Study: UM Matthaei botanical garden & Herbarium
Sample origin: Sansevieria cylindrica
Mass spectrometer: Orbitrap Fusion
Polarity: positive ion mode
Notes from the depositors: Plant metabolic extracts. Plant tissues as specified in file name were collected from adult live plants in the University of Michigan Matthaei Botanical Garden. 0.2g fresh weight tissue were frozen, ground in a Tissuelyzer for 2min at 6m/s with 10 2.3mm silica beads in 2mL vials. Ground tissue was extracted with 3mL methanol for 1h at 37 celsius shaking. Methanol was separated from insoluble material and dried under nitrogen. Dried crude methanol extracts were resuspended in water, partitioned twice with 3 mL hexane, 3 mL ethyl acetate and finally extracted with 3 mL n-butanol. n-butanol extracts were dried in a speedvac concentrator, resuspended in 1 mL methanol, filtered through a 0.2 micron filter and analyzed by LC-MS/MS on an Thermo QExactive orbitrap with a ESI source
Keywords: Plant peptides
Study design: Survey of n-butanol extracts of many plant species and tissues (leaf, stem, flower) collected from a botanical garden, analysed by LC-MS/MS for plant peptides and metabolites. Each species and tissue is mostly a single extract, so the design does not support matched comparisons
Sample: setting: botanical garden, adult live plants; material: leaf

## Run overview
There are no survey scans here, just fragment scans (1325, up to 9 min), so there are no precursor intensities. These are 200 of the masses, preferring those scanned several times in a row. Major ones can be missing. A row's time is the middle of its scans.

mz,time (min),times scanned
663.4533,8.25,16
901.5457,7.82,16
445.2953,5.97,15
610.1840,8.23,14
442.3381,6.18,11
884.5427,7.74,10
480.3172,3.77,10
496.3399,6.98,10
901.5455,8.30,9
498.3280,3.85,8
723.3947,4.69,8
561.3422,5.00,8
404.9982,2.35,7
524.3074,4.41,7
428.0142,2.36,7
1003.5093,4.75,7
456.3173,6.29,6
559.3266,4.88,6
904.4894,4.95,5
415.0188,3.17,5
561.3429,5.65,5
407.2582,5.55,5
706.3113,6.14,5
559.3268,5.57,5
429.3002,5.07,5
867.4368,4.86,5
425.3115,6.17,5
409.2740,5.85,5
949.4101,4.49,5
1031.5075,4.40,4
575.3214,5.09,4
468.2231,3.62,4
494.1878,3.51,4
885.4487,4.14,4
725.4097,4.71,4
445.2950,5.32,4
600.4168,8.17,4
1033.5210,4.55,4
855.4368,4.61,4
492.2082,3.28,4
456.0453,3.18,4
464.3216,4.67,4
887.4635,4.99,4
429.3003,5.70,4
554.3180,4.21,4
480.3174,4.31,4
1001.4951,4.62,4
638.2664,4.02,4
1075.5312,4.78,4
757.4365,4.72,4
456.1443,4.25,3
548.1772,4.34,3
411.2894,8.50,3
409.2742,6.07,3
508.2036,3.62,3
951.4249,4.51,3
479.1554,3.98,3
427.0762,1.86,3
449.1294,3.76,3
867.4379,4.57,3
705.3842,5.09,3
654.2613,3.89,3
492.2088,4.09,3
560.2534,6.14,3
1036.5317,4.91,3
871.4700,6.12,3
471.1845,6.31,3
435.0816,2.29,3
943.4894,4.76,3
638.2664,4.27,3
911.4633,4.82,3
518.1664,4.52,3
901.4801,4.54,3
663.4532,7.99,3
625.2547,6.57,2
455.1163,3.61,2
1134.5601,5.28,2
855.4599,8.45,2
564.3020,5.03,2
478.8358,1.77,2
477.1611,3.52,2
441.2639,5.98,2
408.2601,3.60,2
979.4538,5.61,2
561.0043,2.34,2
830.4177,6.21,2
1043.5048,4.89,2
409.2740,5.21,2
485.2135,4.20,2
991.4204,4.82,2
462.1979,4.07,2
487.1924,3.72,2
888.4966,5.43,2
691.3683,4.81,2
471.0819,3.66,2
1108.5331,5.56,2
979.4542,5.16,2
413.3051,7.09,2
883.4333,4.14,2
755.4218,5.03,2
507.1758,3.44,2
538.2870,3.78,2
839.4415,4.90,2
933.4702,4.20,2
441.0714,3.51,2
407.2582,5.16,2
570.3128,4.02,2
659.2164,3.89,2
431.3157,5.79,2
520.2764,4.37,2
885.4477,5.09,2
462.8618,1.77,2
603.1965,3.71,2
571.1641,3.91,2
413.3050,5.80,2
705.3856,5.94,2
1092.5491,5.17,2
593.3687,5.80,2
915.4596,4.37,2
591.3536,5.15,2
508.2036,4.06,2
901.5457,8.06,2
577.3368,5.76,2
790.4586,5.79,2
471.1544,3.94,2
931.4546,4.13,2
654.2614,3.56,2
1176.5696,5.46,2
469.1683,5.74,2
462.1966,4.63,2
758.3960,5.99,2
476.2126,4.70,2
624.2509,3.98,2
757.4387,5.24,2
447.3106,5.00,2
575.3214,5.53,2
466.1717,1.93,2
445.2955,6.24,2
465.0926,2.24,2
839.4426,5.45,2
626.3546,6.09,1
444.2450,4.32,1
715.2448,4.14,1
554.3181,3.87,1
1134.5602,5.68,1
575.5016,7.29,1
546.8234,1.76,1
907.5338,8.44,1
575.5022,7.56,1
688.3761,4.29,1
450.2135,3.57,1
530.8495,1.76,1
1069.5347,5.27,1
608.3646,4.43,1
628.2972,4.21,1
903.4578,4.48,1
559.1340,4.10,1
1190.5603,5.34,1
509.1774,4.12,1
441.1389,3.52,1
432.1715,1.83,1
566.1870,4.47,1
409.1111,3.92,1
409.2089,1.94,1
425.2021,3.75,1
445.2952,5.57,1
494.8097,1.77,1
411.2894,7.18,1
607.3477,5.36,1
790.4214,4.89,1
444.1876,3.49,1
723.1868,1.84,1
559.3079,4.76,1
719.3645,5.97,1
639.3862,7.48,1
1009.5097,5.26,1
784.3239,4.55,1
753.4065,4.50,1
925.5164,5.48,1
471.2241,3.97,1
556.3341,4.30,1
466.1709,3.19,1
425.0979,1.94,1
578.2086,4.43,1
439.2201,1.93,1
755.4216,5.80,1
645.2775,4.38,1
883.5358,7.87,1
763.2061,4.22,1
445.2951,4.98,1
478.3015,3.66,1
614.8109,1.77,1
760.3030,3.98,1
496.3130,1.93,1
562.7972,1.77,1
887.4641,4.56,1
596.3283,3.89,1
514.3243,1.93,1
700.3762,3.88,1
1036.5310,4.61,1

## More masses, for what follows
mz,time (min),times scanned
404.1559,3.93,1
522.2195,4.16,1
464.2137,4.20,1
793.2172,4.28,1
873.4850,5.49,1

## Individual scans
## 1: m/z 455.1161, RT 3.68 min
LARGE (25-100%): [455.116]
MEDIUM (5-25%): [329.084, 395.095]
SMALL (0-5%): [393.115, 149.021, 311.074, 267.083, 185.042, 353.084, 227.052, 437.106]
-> Licoagroside B, C18H24O12, [M+Na]+, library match (level 2). SMILES Cc1occc(=O)c1OC1OC(COC(=O)CC(C)(O)CC(=O)O)C(O)C(O)C1O No standard was run, so an isomer is possible.
Fragment ions: 149.021 C6H6NaO3+ | 185.042 C6H10NaO5+ | 227.052 C8H12NaO6+ | 267.083 C11H16NaO6+ loss of C7H8O6 | 311.074 C12H16NaO8+ loss of C6H8O4 | 329.084 C12H18NaO9+ loss of C6H6O3 | 353.084 C14H18NaO9+ loss of C4H6O3 | 393.115 C17H22NaO9+ loss of CH2O3 | 395.095 C16H20NaO10+ loss of C2H4O2 | 455.116 C18H24NaO12+ (precursor)

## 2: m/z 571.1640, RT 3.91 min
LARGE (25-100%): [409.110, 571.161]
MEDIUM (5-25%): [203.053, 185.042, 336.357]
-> [M+Na]+ of C23H32O15; probably Sibiricose A6, COc1cc(C=CC(=O)OC2C(O)C(CO)OC2(CO)OC2OC(CO)C(O)C(O)C2O)cc(OC)c1O or a near isomer. Estimated probability 0.78.
Fragment ions: 185.042 C6H10NaO5+ | 203.053 C6H12NaO6+ | 409.110 C17H22NaO10+ loss of C6H10O5 | 571.161 C23H32NaO15+ (precursor)

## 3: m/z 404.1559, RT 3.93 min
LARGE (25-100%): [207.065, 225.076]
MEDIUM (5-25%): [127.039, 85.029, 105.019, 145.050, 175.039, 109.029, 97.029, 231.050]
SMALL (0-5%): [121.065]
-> Tentatively Sinapic acid O-glucoside, COc1cc(C=CC(=O)O)cc(OC)c1OC1OC(CO)C(O)C(O)C1O or a related isomer (C17H22O10, [M+NH4]+). Estimated probability 0.52.
Fragment ions: 85.029 C4H5O2+ | 97.029 C5H5O2+ | 105.019 C3H5O4+ | 109.029 C6H5O2+ | 121.065 C8H9O+ | 127.039 C6H7O3+ | 145.050 C6H9O4+ | 175.039 C10H7O3+ | 207.065 C11H11O4+ loss of C6H15NO6 | 225.076 C11H13O5+ loss of C6H13NO5 | 231.050 C9H11O7+ loss of C8H15NO3
Structure candidates for C17H22O10 [M+NH4]+, most likely first: 0.44 Sinapic acid O-glucoside, COc1cc(C=CC(=O)O)cc(OC)c1OC1OC(CO)C(O)C(O)C1O | 0.40 Sinapoylhexoside, COc1cc(C=CC(=O)OC2OC(CO)C(O)C(O)C2O)cc(OC)c1O | 0.16 none of these

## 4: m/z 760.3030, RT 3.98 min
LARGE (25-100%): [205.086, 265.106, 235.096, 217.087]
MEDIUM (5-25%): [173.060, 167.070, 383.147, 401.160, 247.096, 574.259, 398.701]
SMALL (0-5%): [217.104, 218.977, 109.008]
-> C34H46O18, seen as [M+NH4]+. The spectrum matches Eleutheroside E, COc1cc(C2OCC3C(c4cc(OC)c(OC5OC(CO)C(O)C(O)C5O)c(OC)c4)OCC23)cc(OC)c1OC1OC(CO)C(O)C(O)C1O (MSI level 2). A positional isomer or stereoisomer could give the same spectrum.
Fragment ions: 167.070 C9H11O3+ | 173.060 C11H9O2+ | 205.086 C12H13O3+ | 217.087 C13H13O3+ | 235.096 C13H15O4+ | 247.096 C14H15O4+ | 265.106 C14H17O5+ | 383.147 C22H23O6+ | 401.160 C22H25O7+

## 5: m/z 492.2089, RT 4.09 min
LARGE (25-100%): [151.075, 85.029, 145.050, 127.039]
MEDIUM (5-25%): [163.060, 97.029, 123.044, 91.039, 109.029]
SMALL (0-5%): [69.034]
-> [M+NH4]+ of C21H30O12; probably C=CCc1ccc(OC2OC(COC3OC(CO)C(O)C(O)C3O)C(O)C(O)C2O)c(O)c1 or a near isomer. Estimated probability 0.82. Class: Organooxygen compounds.
Fragment ions: 69.034 C4H5O+ | 85.029 C4H5O2+ | 91.039 C3H7O3+ | 97.029 C5H5O2+ | 109.029 C6H5O2+ | 123.044 C7H7O2+ | 127.039 C6H7O3+ | 145.050 C6H9O4+ | 151.075 C9H11O2+ | 163.060 C6H11O5+

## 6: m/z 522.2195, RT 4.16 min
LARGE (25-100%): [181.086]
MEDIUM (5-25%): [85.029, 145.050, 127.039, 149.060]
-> Tentatively C=CCc1cc(OC)c(OC2OC(CO)C(O)C(O)C2O)c(OC2OC(CO)C(O)C(O)C2O)c1 or a related isomer (C22H32O13, [M+NH4]+). Estimated probability 0.51. Class: Organooxygen compounds.
Fragment ions: 85.029 C4H5O2+ | 127.039 C6H7O3+ | 145.050 C6H9O4+ | 149.060 C9H9O2+ | 181.086 C10H13O3+

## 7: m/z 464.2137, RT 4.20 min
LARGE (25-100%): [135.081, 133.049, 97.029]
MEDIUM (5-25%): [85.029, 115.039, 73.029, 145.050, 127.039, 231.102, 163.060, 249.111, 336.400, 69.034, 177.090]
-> Tentatively COc1ccc(CCOC2OC(COC3OC(CO)C(O)C3O)C(O)C(O)C2O)cc1 or a related isomer (C20H30O11, [M+NH4]+). Estimated probability 0.51.
Fragment ions: 69.034 C4H5O+ | 73.029 C3H5O2+ | 85.029 C4H5O2+ | 97.029 C5H5O2+ | 115.039 C5H7O3+ | 127.039 C6H7O3+ | 133.049 C5H9O4+ | 135.081 C9H11O+ | 145.050 C6H9O4+ | 163.060 C6H11O5+ | 177.090 C11H13O2+ | 231.102 C14H15O3+
Structure candidates for C20H30O11 [M+NH4]+, most likely first: 0.36 COc1ccc(CCOC2OC(COC3OC(CO)C(O)C3O)C(O)C(O)C2O)cc1 | 0.04 COc1ccc(CCOC2OC(COC3OCC(O)C(O)C3O)C(O)C(O)C2O)cc1 | 0.60 none of these

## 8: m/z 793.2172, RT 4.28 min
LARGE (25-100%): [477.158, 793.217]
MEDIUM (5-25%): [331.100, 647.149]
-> Typhaneoside, COc1cc(-c2oc3cc(O)cc(O)c3c(=O)c2OC2OC(COC3OC(C)C(O)C(O)C3O)C(O)C(O)C2OC2OC(C)C(O)C(O)C2O)ccc1O or a close isomer (C34H42O20, [M+Na]+). Estimated probability 1.00. Class: Flavonoids.
Fragment ions: 331.100 C12H20NaO9+ | 477.158 C18H30NaO13+ | 647.149 C26H31O19+ loss of C8H11NaO | 793.217 C34H42NaO20+ (precursor)

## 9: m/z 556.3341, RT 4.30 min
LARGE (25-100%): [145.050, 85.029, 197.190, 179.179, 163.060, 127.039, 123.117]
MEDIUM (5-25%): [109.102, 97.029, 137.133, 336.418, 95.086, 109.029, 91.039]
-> Tentatively CC(CCC1C(C)CC(OC2OC(CO)C(O)C(O)C2O)CC1(C)C)OC1OC(CO)C(O)C(O)C1O or a related isomer (C25H46O12, [M+NH4]+). Estimated probability 0.51.
Fragment ions: 85.029 C4H5O2+ | 91.039 C3H7O3+ | 95.086 C7H11+ | 97.029 C5H5O2+ | 109.029 C6H5O2+ | 109.102 C8H13+ | 123.117 C9H15+ | 127.039 C6H7O3+ | 137.133 C10H17+ | 145.050 C6H9O4+ | 163.060 C6H11O5+ | 179.179 C13H23+ | 197.190 C13H25O+

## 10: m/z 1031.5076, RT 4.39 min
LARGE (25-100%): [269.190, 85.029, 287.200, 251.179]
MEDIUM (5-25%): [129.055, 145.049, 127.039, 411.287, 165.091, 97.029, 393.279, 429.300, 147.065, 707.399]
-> Tentatively Ruscoside, C=C(CCC1(O)OC2CC3C4CC=C5CC(OC6OCC(O)C(O)C6OC6OC(C)C(O)C(OC7OC(CO)C(O)C(O)C7O)C6O)CC(O)C5(C)C4CCC3(C)C2C1C)COC1OC(CO)C(O)C(O)C1O or a related isomer (C50H80O23, [M+H-H2O]+). Estimated probability 0.51.
Fragment ions: 85.029 C4H5O2+ | 97.029 C5H5O2+ | 127.039 C6H7O3+ | 129.055 C6H9O3+ | 145.049 C6H9O4+ | 147.065 C6H11O4+ | 165.091 C10H13O2+ | 251.179 C19H23+ | 269.190 C19H25O+ | 287.200 C19H27O2+ | 393.279 C27H37O2+ | 429.300 C27H41O4+ | 707.399 C38H59O12+

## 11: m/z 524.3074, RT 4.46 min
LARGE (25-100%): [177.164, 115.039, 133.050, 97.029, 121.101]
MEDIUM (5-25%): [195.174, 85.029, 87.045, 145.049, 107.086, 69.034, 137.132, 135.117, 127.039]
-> C24H42O11, [M+NH4]+, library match (level 2). SMILES CC(O)C=CC1C(C)CC(OC2OC(COC3OCC(O)(CO)C3O)C(O)C(O)C2O)CC1(C)C Regioisomers cannot be ruled out by MS2. Belongs to Lipids and lipid-like molecules > Prenol lipids.
Fragment ions: 69.034 C4H5O+ | 85.029 C4H5O2+ | 87.045 C4H7O2+ | 97.029 C5H5O2+ | 107.086 C8H11+ | 115.039 C5H7O3+ | 121.101 C9H13+ | 127.039 C6H7O3+ | 133.050 C5H9O4+ | 135.117 C10H15+ | 137.132 C10H17+ | 145.049 C6H9O4+ | 177.164 C13H21+ | 195.174 C13H23O+

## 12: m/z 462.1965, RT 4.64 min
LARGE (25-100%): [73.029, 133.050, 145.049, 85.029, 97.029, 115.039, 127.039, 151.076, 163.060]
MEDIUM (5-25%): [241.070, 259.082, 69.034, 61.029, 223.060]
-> Tentatively C=CCc1ccc(O)c(OC2OC(COC3OCC(O)C(O)C3O)C(O)C(O)C2O)c1 or a related isomer (C20H28O11, [M+NH4]+). Estimated probability 0.51. Class: Organooxygen compounds.
Fragment ions: 61.029 C2H5O2+ | 69.034 C4H5O+ | 73.029 C3H5O2+ | 85.029 C4H5O2+ | 97.029 C5H5O2+ | 115.039 C5H7O3+ | 127.039 C6H7O3+ | 133.050 C5H9O4+ | 145.049 C6H9O4+ | 151.076 C9H11O2+ | 163.060 C6H11O5+ | 223.060 C11H11O5+ | 241.070 C11H13O6+ | 259.082 C11H15O7+
Structure candidates for C20H28O11 [M+NH4]+, most likely first: 0.11 Forsythenside L, C=CCc1ccc(OC2OC(COC3OCC(O)C(O)C3O)C(O)C(O)C2O)c(O)c1 | 0.11 C=CCc1ccc(O)c(OC2OC(COC3OCC(O)C(O)C3O)C(O)C(O)C2O)c1 | 0.78 none of these

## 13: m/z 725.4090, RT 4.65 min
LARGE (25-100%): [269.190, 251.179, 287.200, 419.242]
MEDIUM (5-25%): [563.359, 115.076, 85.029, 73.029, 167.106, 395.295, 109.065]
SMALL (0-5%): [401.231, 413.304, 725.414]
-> Tentatively CC1CCC2(OC1)OC1CC3C4CC=C5CC(O)CC(OC6OCC(O)C(O)C6OC6OC(CO)C(O)C(O)C6O)C5(C)C4CCC3(C)C1C2C or a related isomer (C38H60O13, [M+H]+). Estimated probability 0.51. Class: Steroids and steroid derivatives.
Fragment ions: 73.029 C3H5O2+ | 85.029 C4H5O2+ | 109.065 C7H9O+ | 115.076 C6H11O2+ | 167.106 C10H15O2+ | 251.179 C19H23+ | 269.190 C19H25O+ | 287.200 C19H27O2+ | 395.295 C27H39O2+ | 401.231 C24H33O5+ | 413.304 C27H41O3+ | 419.242 C24H35O6+ | 563.359 C32H51O8+ loss of C6H10O5 | 725.414 C38H61O13+ (precursor)

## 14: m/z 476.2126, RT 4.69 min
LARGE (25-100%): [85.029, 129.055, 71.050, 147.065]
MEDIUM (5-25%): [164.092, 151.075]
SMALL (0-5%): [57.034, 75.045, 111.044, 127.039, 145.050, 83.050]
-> Tentatively C=CCc1ccc(OC2OC(COC3OC(C)C(O)C(O)C3O)C(O)C(O)C2O)c(O)c1 or a related isomer (C21H30O11, [M+NH4]+). Estimated probability 0.53. Class: Organooxygen compounds.
Fragment ions: 57.034 C3H5O+ | 71.050 C4H7O+ | 75.045 C3H7O2+ | 83.050 C5H7O+ | 85.029 C4H5O2+ | 111.044 C6H7O2+ | 127.039 C6H7O3+ | 129.055 C6H9O3+ | 145.050 C6H9O4+ | 147.065 C6H11O4+ | 151.075 C9H11O2+ | 164.092 C6H14NO4+
Structure candidates for C21H30O11 [M+NH4]+, most likely first: 0.11 C=CCc1ccc(OC2OC(COC3OC(C)C(O)C(O)C3O)C(O)C(O)C2O)c(O)c1 | 0.07 C=CCc1ccc(O)c(OC2OC(COC3OC(C)C(O)C(O)C3O)C(O)C(O)C2O)c1 | 0.82 none of these

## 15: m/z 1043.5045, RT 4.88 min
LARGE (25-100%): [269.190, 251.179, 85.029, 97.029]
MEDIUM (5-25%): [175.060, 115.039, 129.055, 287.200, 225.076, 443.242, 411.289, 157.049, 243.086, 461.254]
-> Tentatively C=C(CCC1=C(C)C2C(CC3C4CC=C5CC(O)CC(OC6OCC(OC(C)=O)C(OC7OCC(O)C(O)C7O)C6OC6OC(C)C(O)C(O)C6O)C5(C)C4CCC32C)O1)COC1OC(CO)C(O)C(O)C1O or a related isomer (C51H78O22, [M+H]+). Estimated probability 0.50.
Fragment ions: 85.029 C4H5O2+ | 97.029 C5H5O2+ | 115.039 C5H7O3+ | 129.055 C6H9O3+ | 157.049 C7H9O4+ | 175.060 C7H11O5+ | 225.076 C11H13O5+ | 243.086 C11H15O6+ | 251.179 C19H23+ | 269.190 C19H25O+ | 287.200 C19H27O2+ | 411.289 C27H39O3+ | 443.242 C26H35O6+ | 461.254 C26H37O7+
Structure candidates for C51H78O22 [M+H]+, most likely first: 0.15 C=C(CCC1=C(C)C2C(CC3C4CC=C5CC(O)CC(OC6OCC(OC(C)=O)C(OC7OCC(O)C(O)C7O)C6OC6OC(C)C(O)C(O)C6O)C5(C)C4CCC32C)O1)COC1OC(CO)C(O)C(O)C1O | 0.85 none of these

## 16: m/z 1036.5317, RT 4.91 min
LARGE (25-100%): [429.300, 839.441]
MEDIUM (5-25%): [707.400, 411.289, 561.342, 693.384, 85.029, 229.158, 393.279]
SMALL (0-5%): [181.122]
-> Tentatively C=C(CCC1(O)OC2CC3C4CC=C5CC(O)CC(OC6OCC(O)C(OC7OCC(O)C(O)C7O)C6OC6OC(C)C(O)C(O)C6O)C5(C)C4CCC3(C)C2C1C)COC1OC(CO)C(O)C(O)C1O or a related isomer (C49H78O22, [M+NH4]+). Estimated probability 0.51. Class: Steroids and steroid derivatives.
Fragment ions: 85.029 C4H5O2+ | 181.122 C11H17O2+ | 229.158 C16H21O+ | 393.279 C27H37O2+ | 411.289 C27H39O3+ | 429.300 C27H41O4+ | 693.384 C37H57O12+ | 707.400 C38H59O12+ | 839.441 C43H67O16+ loss of C6H15NO6

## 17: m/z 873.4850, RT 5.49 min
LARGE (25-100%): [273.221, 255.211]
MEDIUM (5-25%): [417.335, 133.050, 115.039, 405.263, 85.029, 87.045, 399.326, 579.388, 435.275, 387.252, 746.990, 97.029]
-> Tentatively CC1CCC2(OC1)OC1CC3C4CCC5CC(OC6OC(COC7OCC(O)C(O)C7O)C(OC7OC(CO)C(O)C(O)C7O)C(O)C6O)CCC5(C)C4CCC3(C)C1C2C or a related isomer (C44H72O17, [M+H]+). Estimated probability 0.51.
Fragment ions: 85.029 C4H5O2+ | 87.045 C4H7O2+ | 97.029 C5H5O2+ | 115.039 C5H7O3+ | 133.050 C5H9O4+ | 255.211 C19H27+ | 273.221 C19H29O+ | 387.252 C24H35O4+ | 399.326 C27H43O2+ | 405.263 C24H37O5+ | 417.335 C27H45O3+ | 435.275 C25H39O6+ | 579.388 C33H55O8+

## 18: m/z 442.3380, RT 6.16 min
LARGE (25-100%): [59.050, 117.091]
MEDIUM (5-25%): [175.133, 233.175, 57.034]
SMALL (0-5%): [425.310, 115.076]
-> [M+NH4]+ of C21H44O8, probably PPG (7), CC(O)COC(C)COC(C)COC(C)COC(C)COC(C)COC(C)CO. Estimated probability 0.86. Class: Organooxygen compounds.
Fragment ions: 57.034 C3H5O+ | 59.050 C3H7O+ | 115.076 C6H11O2+ | 117.091 C6H13O2+ | 175.133 C9H19O3+ | 233.175 C12H25O4+ | 425.310 C21H45O8+ loss of NH3
Structure candidates for C21H44O8 [M+NH4]+, most likely first: 0.86 PPG (7), CC(O)COC(C)COC(C)COC(C)COC(C)COC(C)COC(C)CO | 0.03 CC(O)COCC(C)OCC(C)OCC(C)OCC(C)OCC(C)OCC(C)O | 0.11 none of these

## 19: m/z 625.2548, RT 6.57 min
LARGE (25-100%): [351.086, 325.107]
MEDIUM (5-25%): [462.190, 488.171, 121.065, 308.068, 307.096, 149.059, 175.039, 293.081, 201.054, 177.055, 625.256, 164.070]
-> [M+H]+ of C36H36N2O8; probably Grossamide or its isomer, COc1cc(C2Oc3c(OC)cc(C=CC(=O)NCCc4ccc(O)cc4)cc3C2C(=O)NCCc2ccc(O)cc2)ccc1O or a near isomer. Estimated probability 0.86. Class: 2-arylbenzofuran flavonoids.
Fragment ions: 121.065 C8H9O+ | 149.059 C9H9O2+ | 164.070 C9H10NO2+ | 175.039 C10H7O3+ | 177.055 C10H9O3+ | 201.054 C12H9O3+ | 293.081 C18H13O4+ | 307.096 C19H15O4+ | 308.068 C18H12O5+• | 325.107 C19H17O5+ | 351.086 C20H15O6+ | 462.190 C27H28NO6+ loss of C9H9NO2 | 488.171 C28H26NO7+ loss of C8H11NO | 625.256 C36H37N2O8+ (precursor)
Structure candidates for C36H36N2O8 [M+H]+, most likely first: 0.37 Grossamide or its isomer, COc1cc(C2Oc3c(OC)cc(C=CC(=O)NCCc4ccc(O)cc4)cc3C2C(=O)NCCc2ccc(O)cc2)ccc1O | 0.05 COc1cc(C=C(C(=O)NCCc2ccc(O)cc2)C(=Cc2ccc(O)c(OC)c2)C(=O)NCCc2ccc(O)cc2)ccc1O | 0.03 COc1cc(O)cc(C2Oc3c(OC)cc(C=CC(=O)NCCc4ccc(O)cc4)cc3C2C(=O)NCCc2ccc(O)cc2)c1 | 0.55 none of these

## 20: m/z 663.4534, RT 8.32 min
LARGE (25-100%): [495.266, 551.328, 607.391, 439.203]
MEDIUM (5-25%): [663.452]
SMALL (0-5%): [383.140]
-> [M+H]+, C42H63O4P, CC(C)(C)c1ccc(OP(=O)(Oc2ccc(C(C)(C)C)cc2C(C)(C)C)Oc2ccc(C(C)(C)C)cc2C(C)(C)C)c(C(C)(C)C)c1, Tris(2,4-di-tert-butylphenyl)phosphate [level 2] Regioisomers cannot be ruled out by MS2.
Fragment ions: 383.140 C22H24O4P+ | 439.203 C26H32O4P+ | 495.266 C30H40O4P+ loss of C12H24 | 551.328 C34H48O4P+ loss of C8H16 | 607.391 C38H56O4P+ loss of C4H8 | 663.452 C42H64O4P+ (precursor)

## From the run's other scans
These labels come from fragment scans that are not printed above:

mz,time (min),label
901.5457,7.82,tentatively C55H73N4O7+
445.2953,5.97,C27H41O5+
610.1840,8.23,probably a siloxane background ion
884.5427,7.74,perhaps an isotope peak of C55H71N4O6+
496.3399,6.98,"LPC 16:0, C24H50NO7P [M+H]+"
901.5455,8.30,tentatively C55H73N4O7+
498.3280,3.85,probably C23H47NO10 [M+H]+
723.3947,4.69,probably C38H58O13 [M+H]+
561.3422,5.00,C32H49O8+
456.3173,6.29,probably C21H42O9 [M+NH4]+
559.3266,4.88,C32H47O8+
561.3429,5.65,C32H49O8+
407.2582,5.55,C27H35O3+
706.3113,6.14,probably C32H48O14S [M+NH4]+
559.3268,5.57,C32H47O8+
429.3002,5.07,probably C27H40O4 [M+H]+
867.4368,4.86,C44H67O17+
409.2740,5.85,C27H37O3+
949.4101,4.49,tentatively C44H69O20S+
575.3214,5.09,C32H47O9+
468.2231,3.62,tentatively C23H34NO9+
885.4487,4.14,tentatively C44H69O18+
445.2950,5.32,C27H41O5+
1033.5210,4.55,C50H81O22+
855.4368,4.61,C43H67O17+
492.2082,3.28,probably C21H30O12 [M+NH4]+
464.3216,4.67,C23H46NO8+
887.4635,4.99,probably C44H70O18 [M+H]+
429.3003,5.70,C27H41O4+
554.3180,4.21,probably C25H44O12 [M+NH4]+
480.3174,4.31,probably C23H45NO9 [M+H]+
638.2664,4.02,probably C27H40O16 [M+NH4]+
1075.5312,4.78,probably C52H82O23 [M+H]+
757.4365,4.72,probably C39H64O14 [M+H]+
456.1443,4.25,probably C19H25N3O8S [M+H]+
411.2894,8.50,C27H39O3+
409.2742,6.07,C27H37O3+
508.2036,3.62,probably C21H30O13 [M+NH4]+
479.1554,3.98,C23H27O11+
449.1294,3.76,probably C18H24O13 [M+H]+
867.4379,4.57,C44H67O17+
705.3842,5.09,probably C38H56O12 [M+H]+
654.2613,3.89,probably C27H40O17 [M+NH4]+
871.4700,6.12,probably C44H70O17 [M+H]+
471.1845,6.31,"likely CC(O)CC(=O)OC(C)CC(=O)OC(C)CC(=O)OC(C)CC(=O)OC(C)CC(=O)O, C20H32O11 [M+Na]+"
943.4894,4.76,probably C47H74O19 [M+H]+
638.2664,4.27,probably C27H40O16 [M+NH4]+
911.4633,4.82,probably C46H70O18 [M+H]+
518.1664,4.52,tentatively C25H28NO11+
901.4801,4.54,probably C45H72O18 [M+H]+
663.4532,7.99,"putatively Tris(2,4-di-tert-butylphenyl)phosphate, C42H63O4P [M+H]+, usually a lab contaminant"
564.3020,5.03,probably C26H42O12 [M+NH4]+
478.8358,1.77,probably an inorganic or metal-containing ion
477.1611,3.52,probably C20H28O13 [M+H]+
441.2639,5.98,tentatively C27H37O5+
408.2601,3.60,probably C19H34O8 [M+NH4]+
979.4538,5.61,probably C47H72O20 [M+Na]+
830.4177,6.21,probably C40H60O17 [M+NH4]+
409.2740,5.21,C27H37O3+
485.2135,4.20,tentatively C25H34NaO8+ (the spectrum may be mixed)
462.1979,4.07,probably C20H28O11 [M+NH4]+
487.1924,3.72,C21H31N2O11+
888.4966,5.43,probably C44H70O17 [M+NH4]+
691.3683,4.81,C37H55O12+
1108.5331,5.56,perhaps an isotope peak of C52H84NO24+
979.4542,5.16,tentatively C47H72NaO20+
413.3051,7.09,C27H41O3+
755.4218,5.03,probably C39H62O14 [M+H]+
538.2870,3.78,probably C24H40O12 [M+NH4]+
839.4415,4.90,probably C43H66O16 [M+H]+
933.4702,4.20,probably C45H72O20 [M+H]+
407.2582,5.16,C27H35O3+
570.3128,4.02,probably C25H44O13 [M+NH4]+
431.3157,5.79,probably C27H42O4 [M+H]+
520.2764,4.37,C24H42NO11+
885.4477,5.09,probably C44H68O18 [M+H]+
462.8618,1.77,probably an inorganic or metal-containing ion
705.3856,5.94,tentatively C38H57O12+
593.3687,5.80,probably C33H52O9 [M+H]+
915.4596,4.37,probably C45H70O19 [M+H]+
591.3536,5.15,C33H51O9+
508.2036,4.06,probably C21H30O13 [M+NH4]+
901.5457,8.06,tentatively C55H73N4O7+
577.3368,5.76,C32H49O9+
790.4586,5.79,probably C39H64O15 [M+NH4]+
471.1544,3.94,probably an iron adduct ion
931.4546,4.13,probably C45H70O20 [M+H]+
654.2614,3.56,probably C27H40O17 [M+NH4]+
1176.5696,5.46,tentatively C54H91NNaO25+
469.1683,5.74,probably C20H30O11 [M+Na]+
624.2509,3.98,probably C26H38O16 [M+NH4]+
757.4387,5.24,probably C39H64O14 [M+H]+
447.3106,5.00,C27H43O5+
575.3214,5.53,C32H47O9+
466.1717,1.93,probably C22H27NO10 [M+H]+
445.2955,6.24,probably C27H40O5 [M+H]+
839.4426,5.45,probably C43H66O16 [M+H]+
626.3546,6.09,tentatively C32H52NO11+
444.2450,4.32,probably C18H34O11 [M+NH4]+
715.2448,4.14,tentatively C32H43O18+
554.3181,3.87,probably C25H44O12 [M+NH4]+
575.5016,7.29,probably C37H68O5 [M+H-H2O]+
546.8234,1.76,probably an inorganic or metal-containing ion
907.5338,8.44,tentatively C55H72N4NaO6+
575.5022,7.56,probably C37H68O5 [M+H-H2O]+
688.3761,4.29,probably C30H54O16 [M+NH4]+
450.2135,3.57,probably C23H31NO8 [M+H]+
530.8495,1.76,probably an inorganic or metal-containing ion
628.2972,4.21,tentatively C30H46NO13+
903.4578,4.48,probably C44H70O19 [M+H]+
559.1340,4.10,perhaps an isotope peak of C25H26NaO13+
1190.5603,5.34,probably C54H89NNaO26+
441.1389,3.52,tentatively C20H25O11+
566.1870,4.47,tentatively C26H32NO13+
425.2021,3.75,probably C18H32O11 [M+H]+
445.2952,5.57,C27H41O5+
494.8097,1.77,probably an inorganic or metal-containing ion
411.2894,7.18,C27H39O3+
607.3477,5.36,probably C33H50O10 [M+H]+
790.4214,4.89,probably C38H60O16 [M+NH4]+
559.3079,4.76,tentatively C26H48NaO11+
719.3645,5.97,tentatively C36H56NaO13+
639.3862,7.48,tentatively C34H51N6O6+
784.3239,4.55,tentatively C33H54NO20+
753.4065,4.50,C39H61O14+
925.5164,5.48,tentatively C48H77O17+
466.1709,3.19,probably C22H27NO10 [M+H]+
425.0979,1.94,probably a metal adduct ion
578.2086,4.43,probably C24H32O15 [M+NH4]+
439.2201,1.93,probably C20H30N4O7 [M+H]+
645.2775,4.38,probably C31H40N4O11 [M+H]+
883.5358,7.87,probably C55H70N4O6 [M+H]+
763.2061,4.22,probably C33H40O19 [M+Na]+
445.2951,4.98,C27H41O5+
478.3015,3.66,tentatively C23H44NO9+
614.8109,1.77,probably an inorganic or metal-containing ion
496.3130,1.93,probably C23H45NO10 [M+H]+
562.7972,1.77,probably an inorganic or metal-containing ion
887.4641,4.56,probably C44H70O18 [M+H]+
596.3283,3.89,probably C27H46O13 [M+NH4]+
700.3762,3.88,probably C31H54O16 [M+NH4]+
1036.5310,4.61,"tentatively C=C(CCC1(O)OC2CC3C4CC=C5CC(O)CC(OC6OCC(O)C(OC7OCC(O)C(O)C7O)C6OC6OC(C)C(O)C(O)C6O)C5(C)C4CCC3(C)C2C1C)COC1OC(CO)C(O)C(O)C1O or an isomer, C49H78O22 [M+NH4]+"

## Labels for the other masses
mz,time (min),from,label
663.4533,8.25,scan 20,"putatively Tris(2,4-di-tert-butylphenyl)phosphate, C42H63O4P [M+H]+, usually a lab contaminant"
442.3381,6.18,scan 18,"likely PPG (7), C21H44O8 [M+NH4]+, usually a lab contaminant"
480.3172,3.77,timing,probably [M+H-H2O]+ of the molecule that gives 498.3280 (C23H47NO10)
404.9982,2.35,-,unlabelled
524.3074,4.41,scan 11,"putatively CC(O)C=CC1C(C)CC(OC2OC(COC3OCC(O)(CO)C3O)C(O)C(O)C2O)CC1(C)C or an isomer, C24H42O11 [M+NH4]+"
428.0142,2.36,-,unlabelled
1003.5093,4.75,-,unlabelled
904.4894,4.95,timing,probably [M+NH4]+ of the molecule that gives 887.4635 (C44H70O18)
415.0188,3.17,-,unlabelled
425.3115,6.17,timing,"probably [M+H]+ of the molecule that gives 442.3381 (likely PPG (7)), usually a lab contaminant"
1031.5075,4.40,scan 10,"tentatively Ruscoside or an isomer, C50H80O23 [M+H-H2O]+"
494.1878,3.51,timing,probably [M+NH4]+ of the molecule that gives 477.1611 (C20H28O13)
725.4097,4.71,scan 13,"tentatively CC1CCC2(OC1)OC1CC3C4CC=C5CC(O)CC(OC6OCC(O)C(O)C6OC6OC(CO)C(O)C(O)C6O)C5(C)C4CCC3(C)C1C2C or an isomer, C38H60O13 [M+H]+"
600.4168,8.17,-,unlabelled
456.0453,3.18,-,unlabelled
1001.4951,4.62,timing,probably [M+H-H2O]+ of the molecule that gives 1036.5310 (C49H78O22)
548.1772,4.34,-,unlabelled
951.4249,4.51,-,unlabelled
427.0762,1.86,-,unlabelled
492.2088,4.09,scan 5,"likely C=CCc1ccc(OC2OC(COC3OC(CO)C(O)C(O)C3O)C(O)C(O)C2O)c(O)c1 or an isomer, C21H30O12 [M+NH4]+"
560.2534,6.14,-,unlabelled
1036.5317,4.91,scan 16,"tentatively C=C(CCC1(O)OC2CC3C4CC=C5CC(O)CC(OC6OCC(O)C(OC7OCC(O)C(O)C7O)C6OC6OC(C)C(O)C(O)C6O)C5(C)C4CCC3(C)C2C1C)COC1OC(CO)C(O)C(O)C1O or an isomer, C49H78O22 [M+NH4]+"
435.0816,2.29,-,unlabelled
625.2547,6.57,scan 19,"likely Grossamide or its isomer, C36H36N2O8 [M+H]+"
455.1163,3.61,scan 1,"putatively Licoagroside B or an isomer, C18H24O12 [M+Na]+"
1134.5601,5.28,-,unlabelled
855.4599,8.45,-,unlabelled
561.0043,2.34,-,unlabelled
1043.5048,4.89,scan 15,"tentatively C=C(CCC1=C(C)C2C(CC3C4CC=C5CC(O)CC(OC6OCC(OC(C)=O)C(OC7OCC(O)C(O)C7O)C6OC6OC(C)C(O)C(O)C6O)C5(C)C4CCC32C)O1)COC1OC(CO)C(O)C(O)C1O or an isomer, C51H78O22 [M+H]+"
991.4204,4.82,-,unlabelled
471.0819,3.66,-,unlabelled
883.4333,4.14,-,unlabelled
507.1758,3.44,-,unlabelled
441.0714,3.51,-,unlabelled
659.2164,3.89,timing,probably [M+Na]+ of the molecule that gives 654.2613 (C27H40O17)
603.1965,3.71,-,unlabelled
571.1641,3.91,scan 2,"likely Sibiricose A6 or an isomer, C23H32O15 [M+Na]+"
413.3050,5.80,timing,probably [M+H-H2O]+ of the molecule that gives 431.3157 (C27H42O4)
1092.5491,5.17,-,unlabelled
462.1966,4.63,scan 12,"tentatively C=CCc1ccc(O)c(OC2OC(COC3OCC(O)C(O)C3O)C(O)C(O)C2O)c1 or an isomer, C20H28O11 [M+NH4]+"
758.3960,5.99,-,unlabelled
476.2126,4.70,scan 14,"tentatively C=CCc1ccc(OC2OC(COC3OC(C)C(O)C(O)C3O)C(O)C(O)C2O)c(O)c1 or an isomer, C21H30O11 [M+NH4]+"
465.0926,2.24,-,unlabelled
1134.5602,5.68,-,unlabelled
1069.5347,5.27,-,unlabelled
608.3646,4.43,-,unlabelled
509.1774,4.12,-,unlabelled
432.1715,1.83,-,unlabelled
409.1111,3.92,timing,probably [M+Na]+ of the molecule that gives 404.1559 (tentatively Sinapic acid O-glucoside or an isomer)
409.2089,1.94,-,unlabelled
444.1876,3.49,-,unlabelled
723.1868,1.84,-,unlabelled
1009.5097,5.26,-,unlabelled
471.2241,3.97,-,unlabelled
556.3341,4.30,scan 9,"tentatively CC(CCC1C(C)CC(OC2OC(CO)C(O)C(O)C2O)CC1(C)C)OC1OC(CO)C(O)C(O)C1O or an isomer, C25H46O12 [M+NH4]+"
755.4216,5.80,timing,probably [M+H-H2O]+ of the molecule that gives 790.4586 (C39H64O15)
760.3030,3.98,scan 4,"putatively Eleutheroside E or an isomer, C34H46O18 [M+NH4]+"
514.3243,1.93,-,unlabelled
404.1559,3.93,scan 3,"tentatively Sinapic acid O-glucoside or an isomer, C17H22O10 [M+NH4]+"
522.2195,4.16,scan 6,"tentatively C=CCc1cc(OC)c(OC2OC(CO)C(O)C(O)C2O)c(OC2OC(CO)C(O)C(O)C2O)c1 or an isomer, C22H32O13 [M+NH4]+"
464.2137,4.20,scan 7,"tentatively COc1ccc(CCOC2OC(COC3OC(CO)C(O)C3O)C(O)C(O)C2O)cc1 or an isomer, C20H30O11 [M+NH4]+"
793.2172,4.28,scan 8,"Typhaneoside or an isomer, C34H42O20 [M+Na]+"
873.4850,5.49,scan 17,"tentatively CC1CCC2(OC1)OC1CC3C4CCC5CC(OC6OC(COC7OCC(O)C(O)C7O)C(OC7OC(CO)C(O)C(O)C7O)C(O)C6O)CCC5(C)C4CCC3(C)C1C2C or an isomer, C44H72O17 [M+H]+"

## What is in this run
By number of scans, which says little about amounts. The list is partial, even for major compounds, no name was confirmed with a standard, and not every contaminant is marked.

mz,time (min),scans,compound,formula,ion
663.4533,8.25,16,"putatively Tris(2,4-di-tert-butylphenyl)phosphate, usually a lab contaminant",C42H63O4P,[M+H]+
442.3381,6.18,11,"likely PPG (7), usually a lab contaminant",C21H44O8,[M+NH4]+
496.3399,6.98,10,LPC 16:0,C24H50NO7P,[M+H]+
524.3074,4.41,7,putatively CC(O)C=CC1C(C)CC(OC2OC(COC3OCC(O)(CO)C3O)C(O)C(O)C2O)CC1(C)C or an isomer,C24H42O11,[M+NH4]+
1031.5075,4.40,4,tentatively Ruscoside or an isomer,C50H80O23,[M+H-H2O]+
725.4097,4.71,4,tentatively CC1CCC2(OC1)OC1CC3C4CC=C5CC(O)CC(OC6OCC(O)C(O)C6OC6OC(CO)C(O)C(O)C6O)C5(C)C4CCC3(C)C1C2C or an isomer,C38H60O13,[M+H]+
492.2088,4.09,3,likely C=CCc1ccc(OC2OC(COC3OC(CO)C(O)C(O)C3O)C(O)C(O)C2O)c(O)c1 or an isomer,C21H30O12,[M+NH4]+
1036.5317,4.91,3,tentatively C=C(CCC1(O)OC2CC3C4CC=C5CC(O)CC(OC6OCC(O)C(OC7OCC(O)C(O)C7O)C6OC6OC(C)C(O)C(O)C6O)C5(C)C4CCC3(C)C2C1C)COC1OC(CO)C(O)C(O)C1O or an isomer,C49H78O22,[M+NH4]+
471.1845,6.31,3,likely CC(O)CC(=O)OC(C)CC(=O)OC(C)CC(=O)OC(C)CC(=O)OC(C)CC(=O)O,C20H32O11,[M+Na]+
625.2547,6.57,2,likely Grossamide or its isomer,C36H36N2O8,[M+H]+
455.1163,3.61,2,putatively Licoagroside B or an isomer,C18H24O12,[M+Na]+
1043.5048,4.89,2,tentatively C=C(CCC1=C(C)C2C(CC3C4CC=C5CC(O)CC(OC6OCC(OC(C)=O)C(OC7OCC(O)C(O)C7O)C6OC6OC(C)C(O)C(O)C6O)C5(C)C4CCC32C)O1)COC1OC(CO)C(O)C(O)C1O or an isomer,C51H78O22,[M+H]+
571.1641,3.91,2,likely Sibiricose A6 or an isomer,C23H32O15,[M+Na]+
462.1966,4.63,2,tentatively C=CCc1ccc(O)c(OC2OC(COC3OCC(O)C(O)C3O)C(O)C(O)C2O)c1 or an isomer,C20H28O11,[M+NH4]+
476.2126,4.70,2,tentatively C=CCc1ccc(OC2OC(COC3OC(C)C(O)C(O)C3O)C(O)C(O)C2O)c(O)c1 or an isomer,C21H30O11,[M+NH4]+
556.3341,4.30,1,tentatively CC(CCC1C(C)CC(OC2OC(CO)C(O)C(O)C2O)CC1(C)C)OC1OC(CO)C(O)C(O)C1O or an isomer,C25H46O12,[M+NH4]+
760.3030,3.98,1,putatively Eleutheroside E or an isomer,C34H46O18,[M+NH4]+
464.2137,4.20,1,tentatively COc1ccc(CCOC2OC(COC3OC(CO)C(O)C3O)C(O)C(O)C2O)cc1 or an isomer,C20H30O11,[M+NH4]+
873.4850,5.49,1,tentatively CC1CCC2(OC1)OC1CC3C4CCC5CC(OC6OC(COC7OCC(O)C(O)C7O)C(OC7OC(CO)C(O)C(O)C7O)C(O)C6O)CCC5(C)C4CCC3(C)C1C2C or an isomer,C44H72O17,[M+H]+
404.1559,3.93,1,tentatively Sinapic acid O-glucoside or an isomer,C17H22O10,[M+NH4]+
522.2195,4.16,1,tentatively C=CCc1cc(OC)c(OC2OC(CO)C(O)C(O)C2O)c(OC2OC(CO)C(O)C(O)C2O)c1 or an isomer,C22H32O13,[M+NH4]+
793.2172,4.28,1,Typhaneoside or an isomer,C34H42O20,[M+Na]+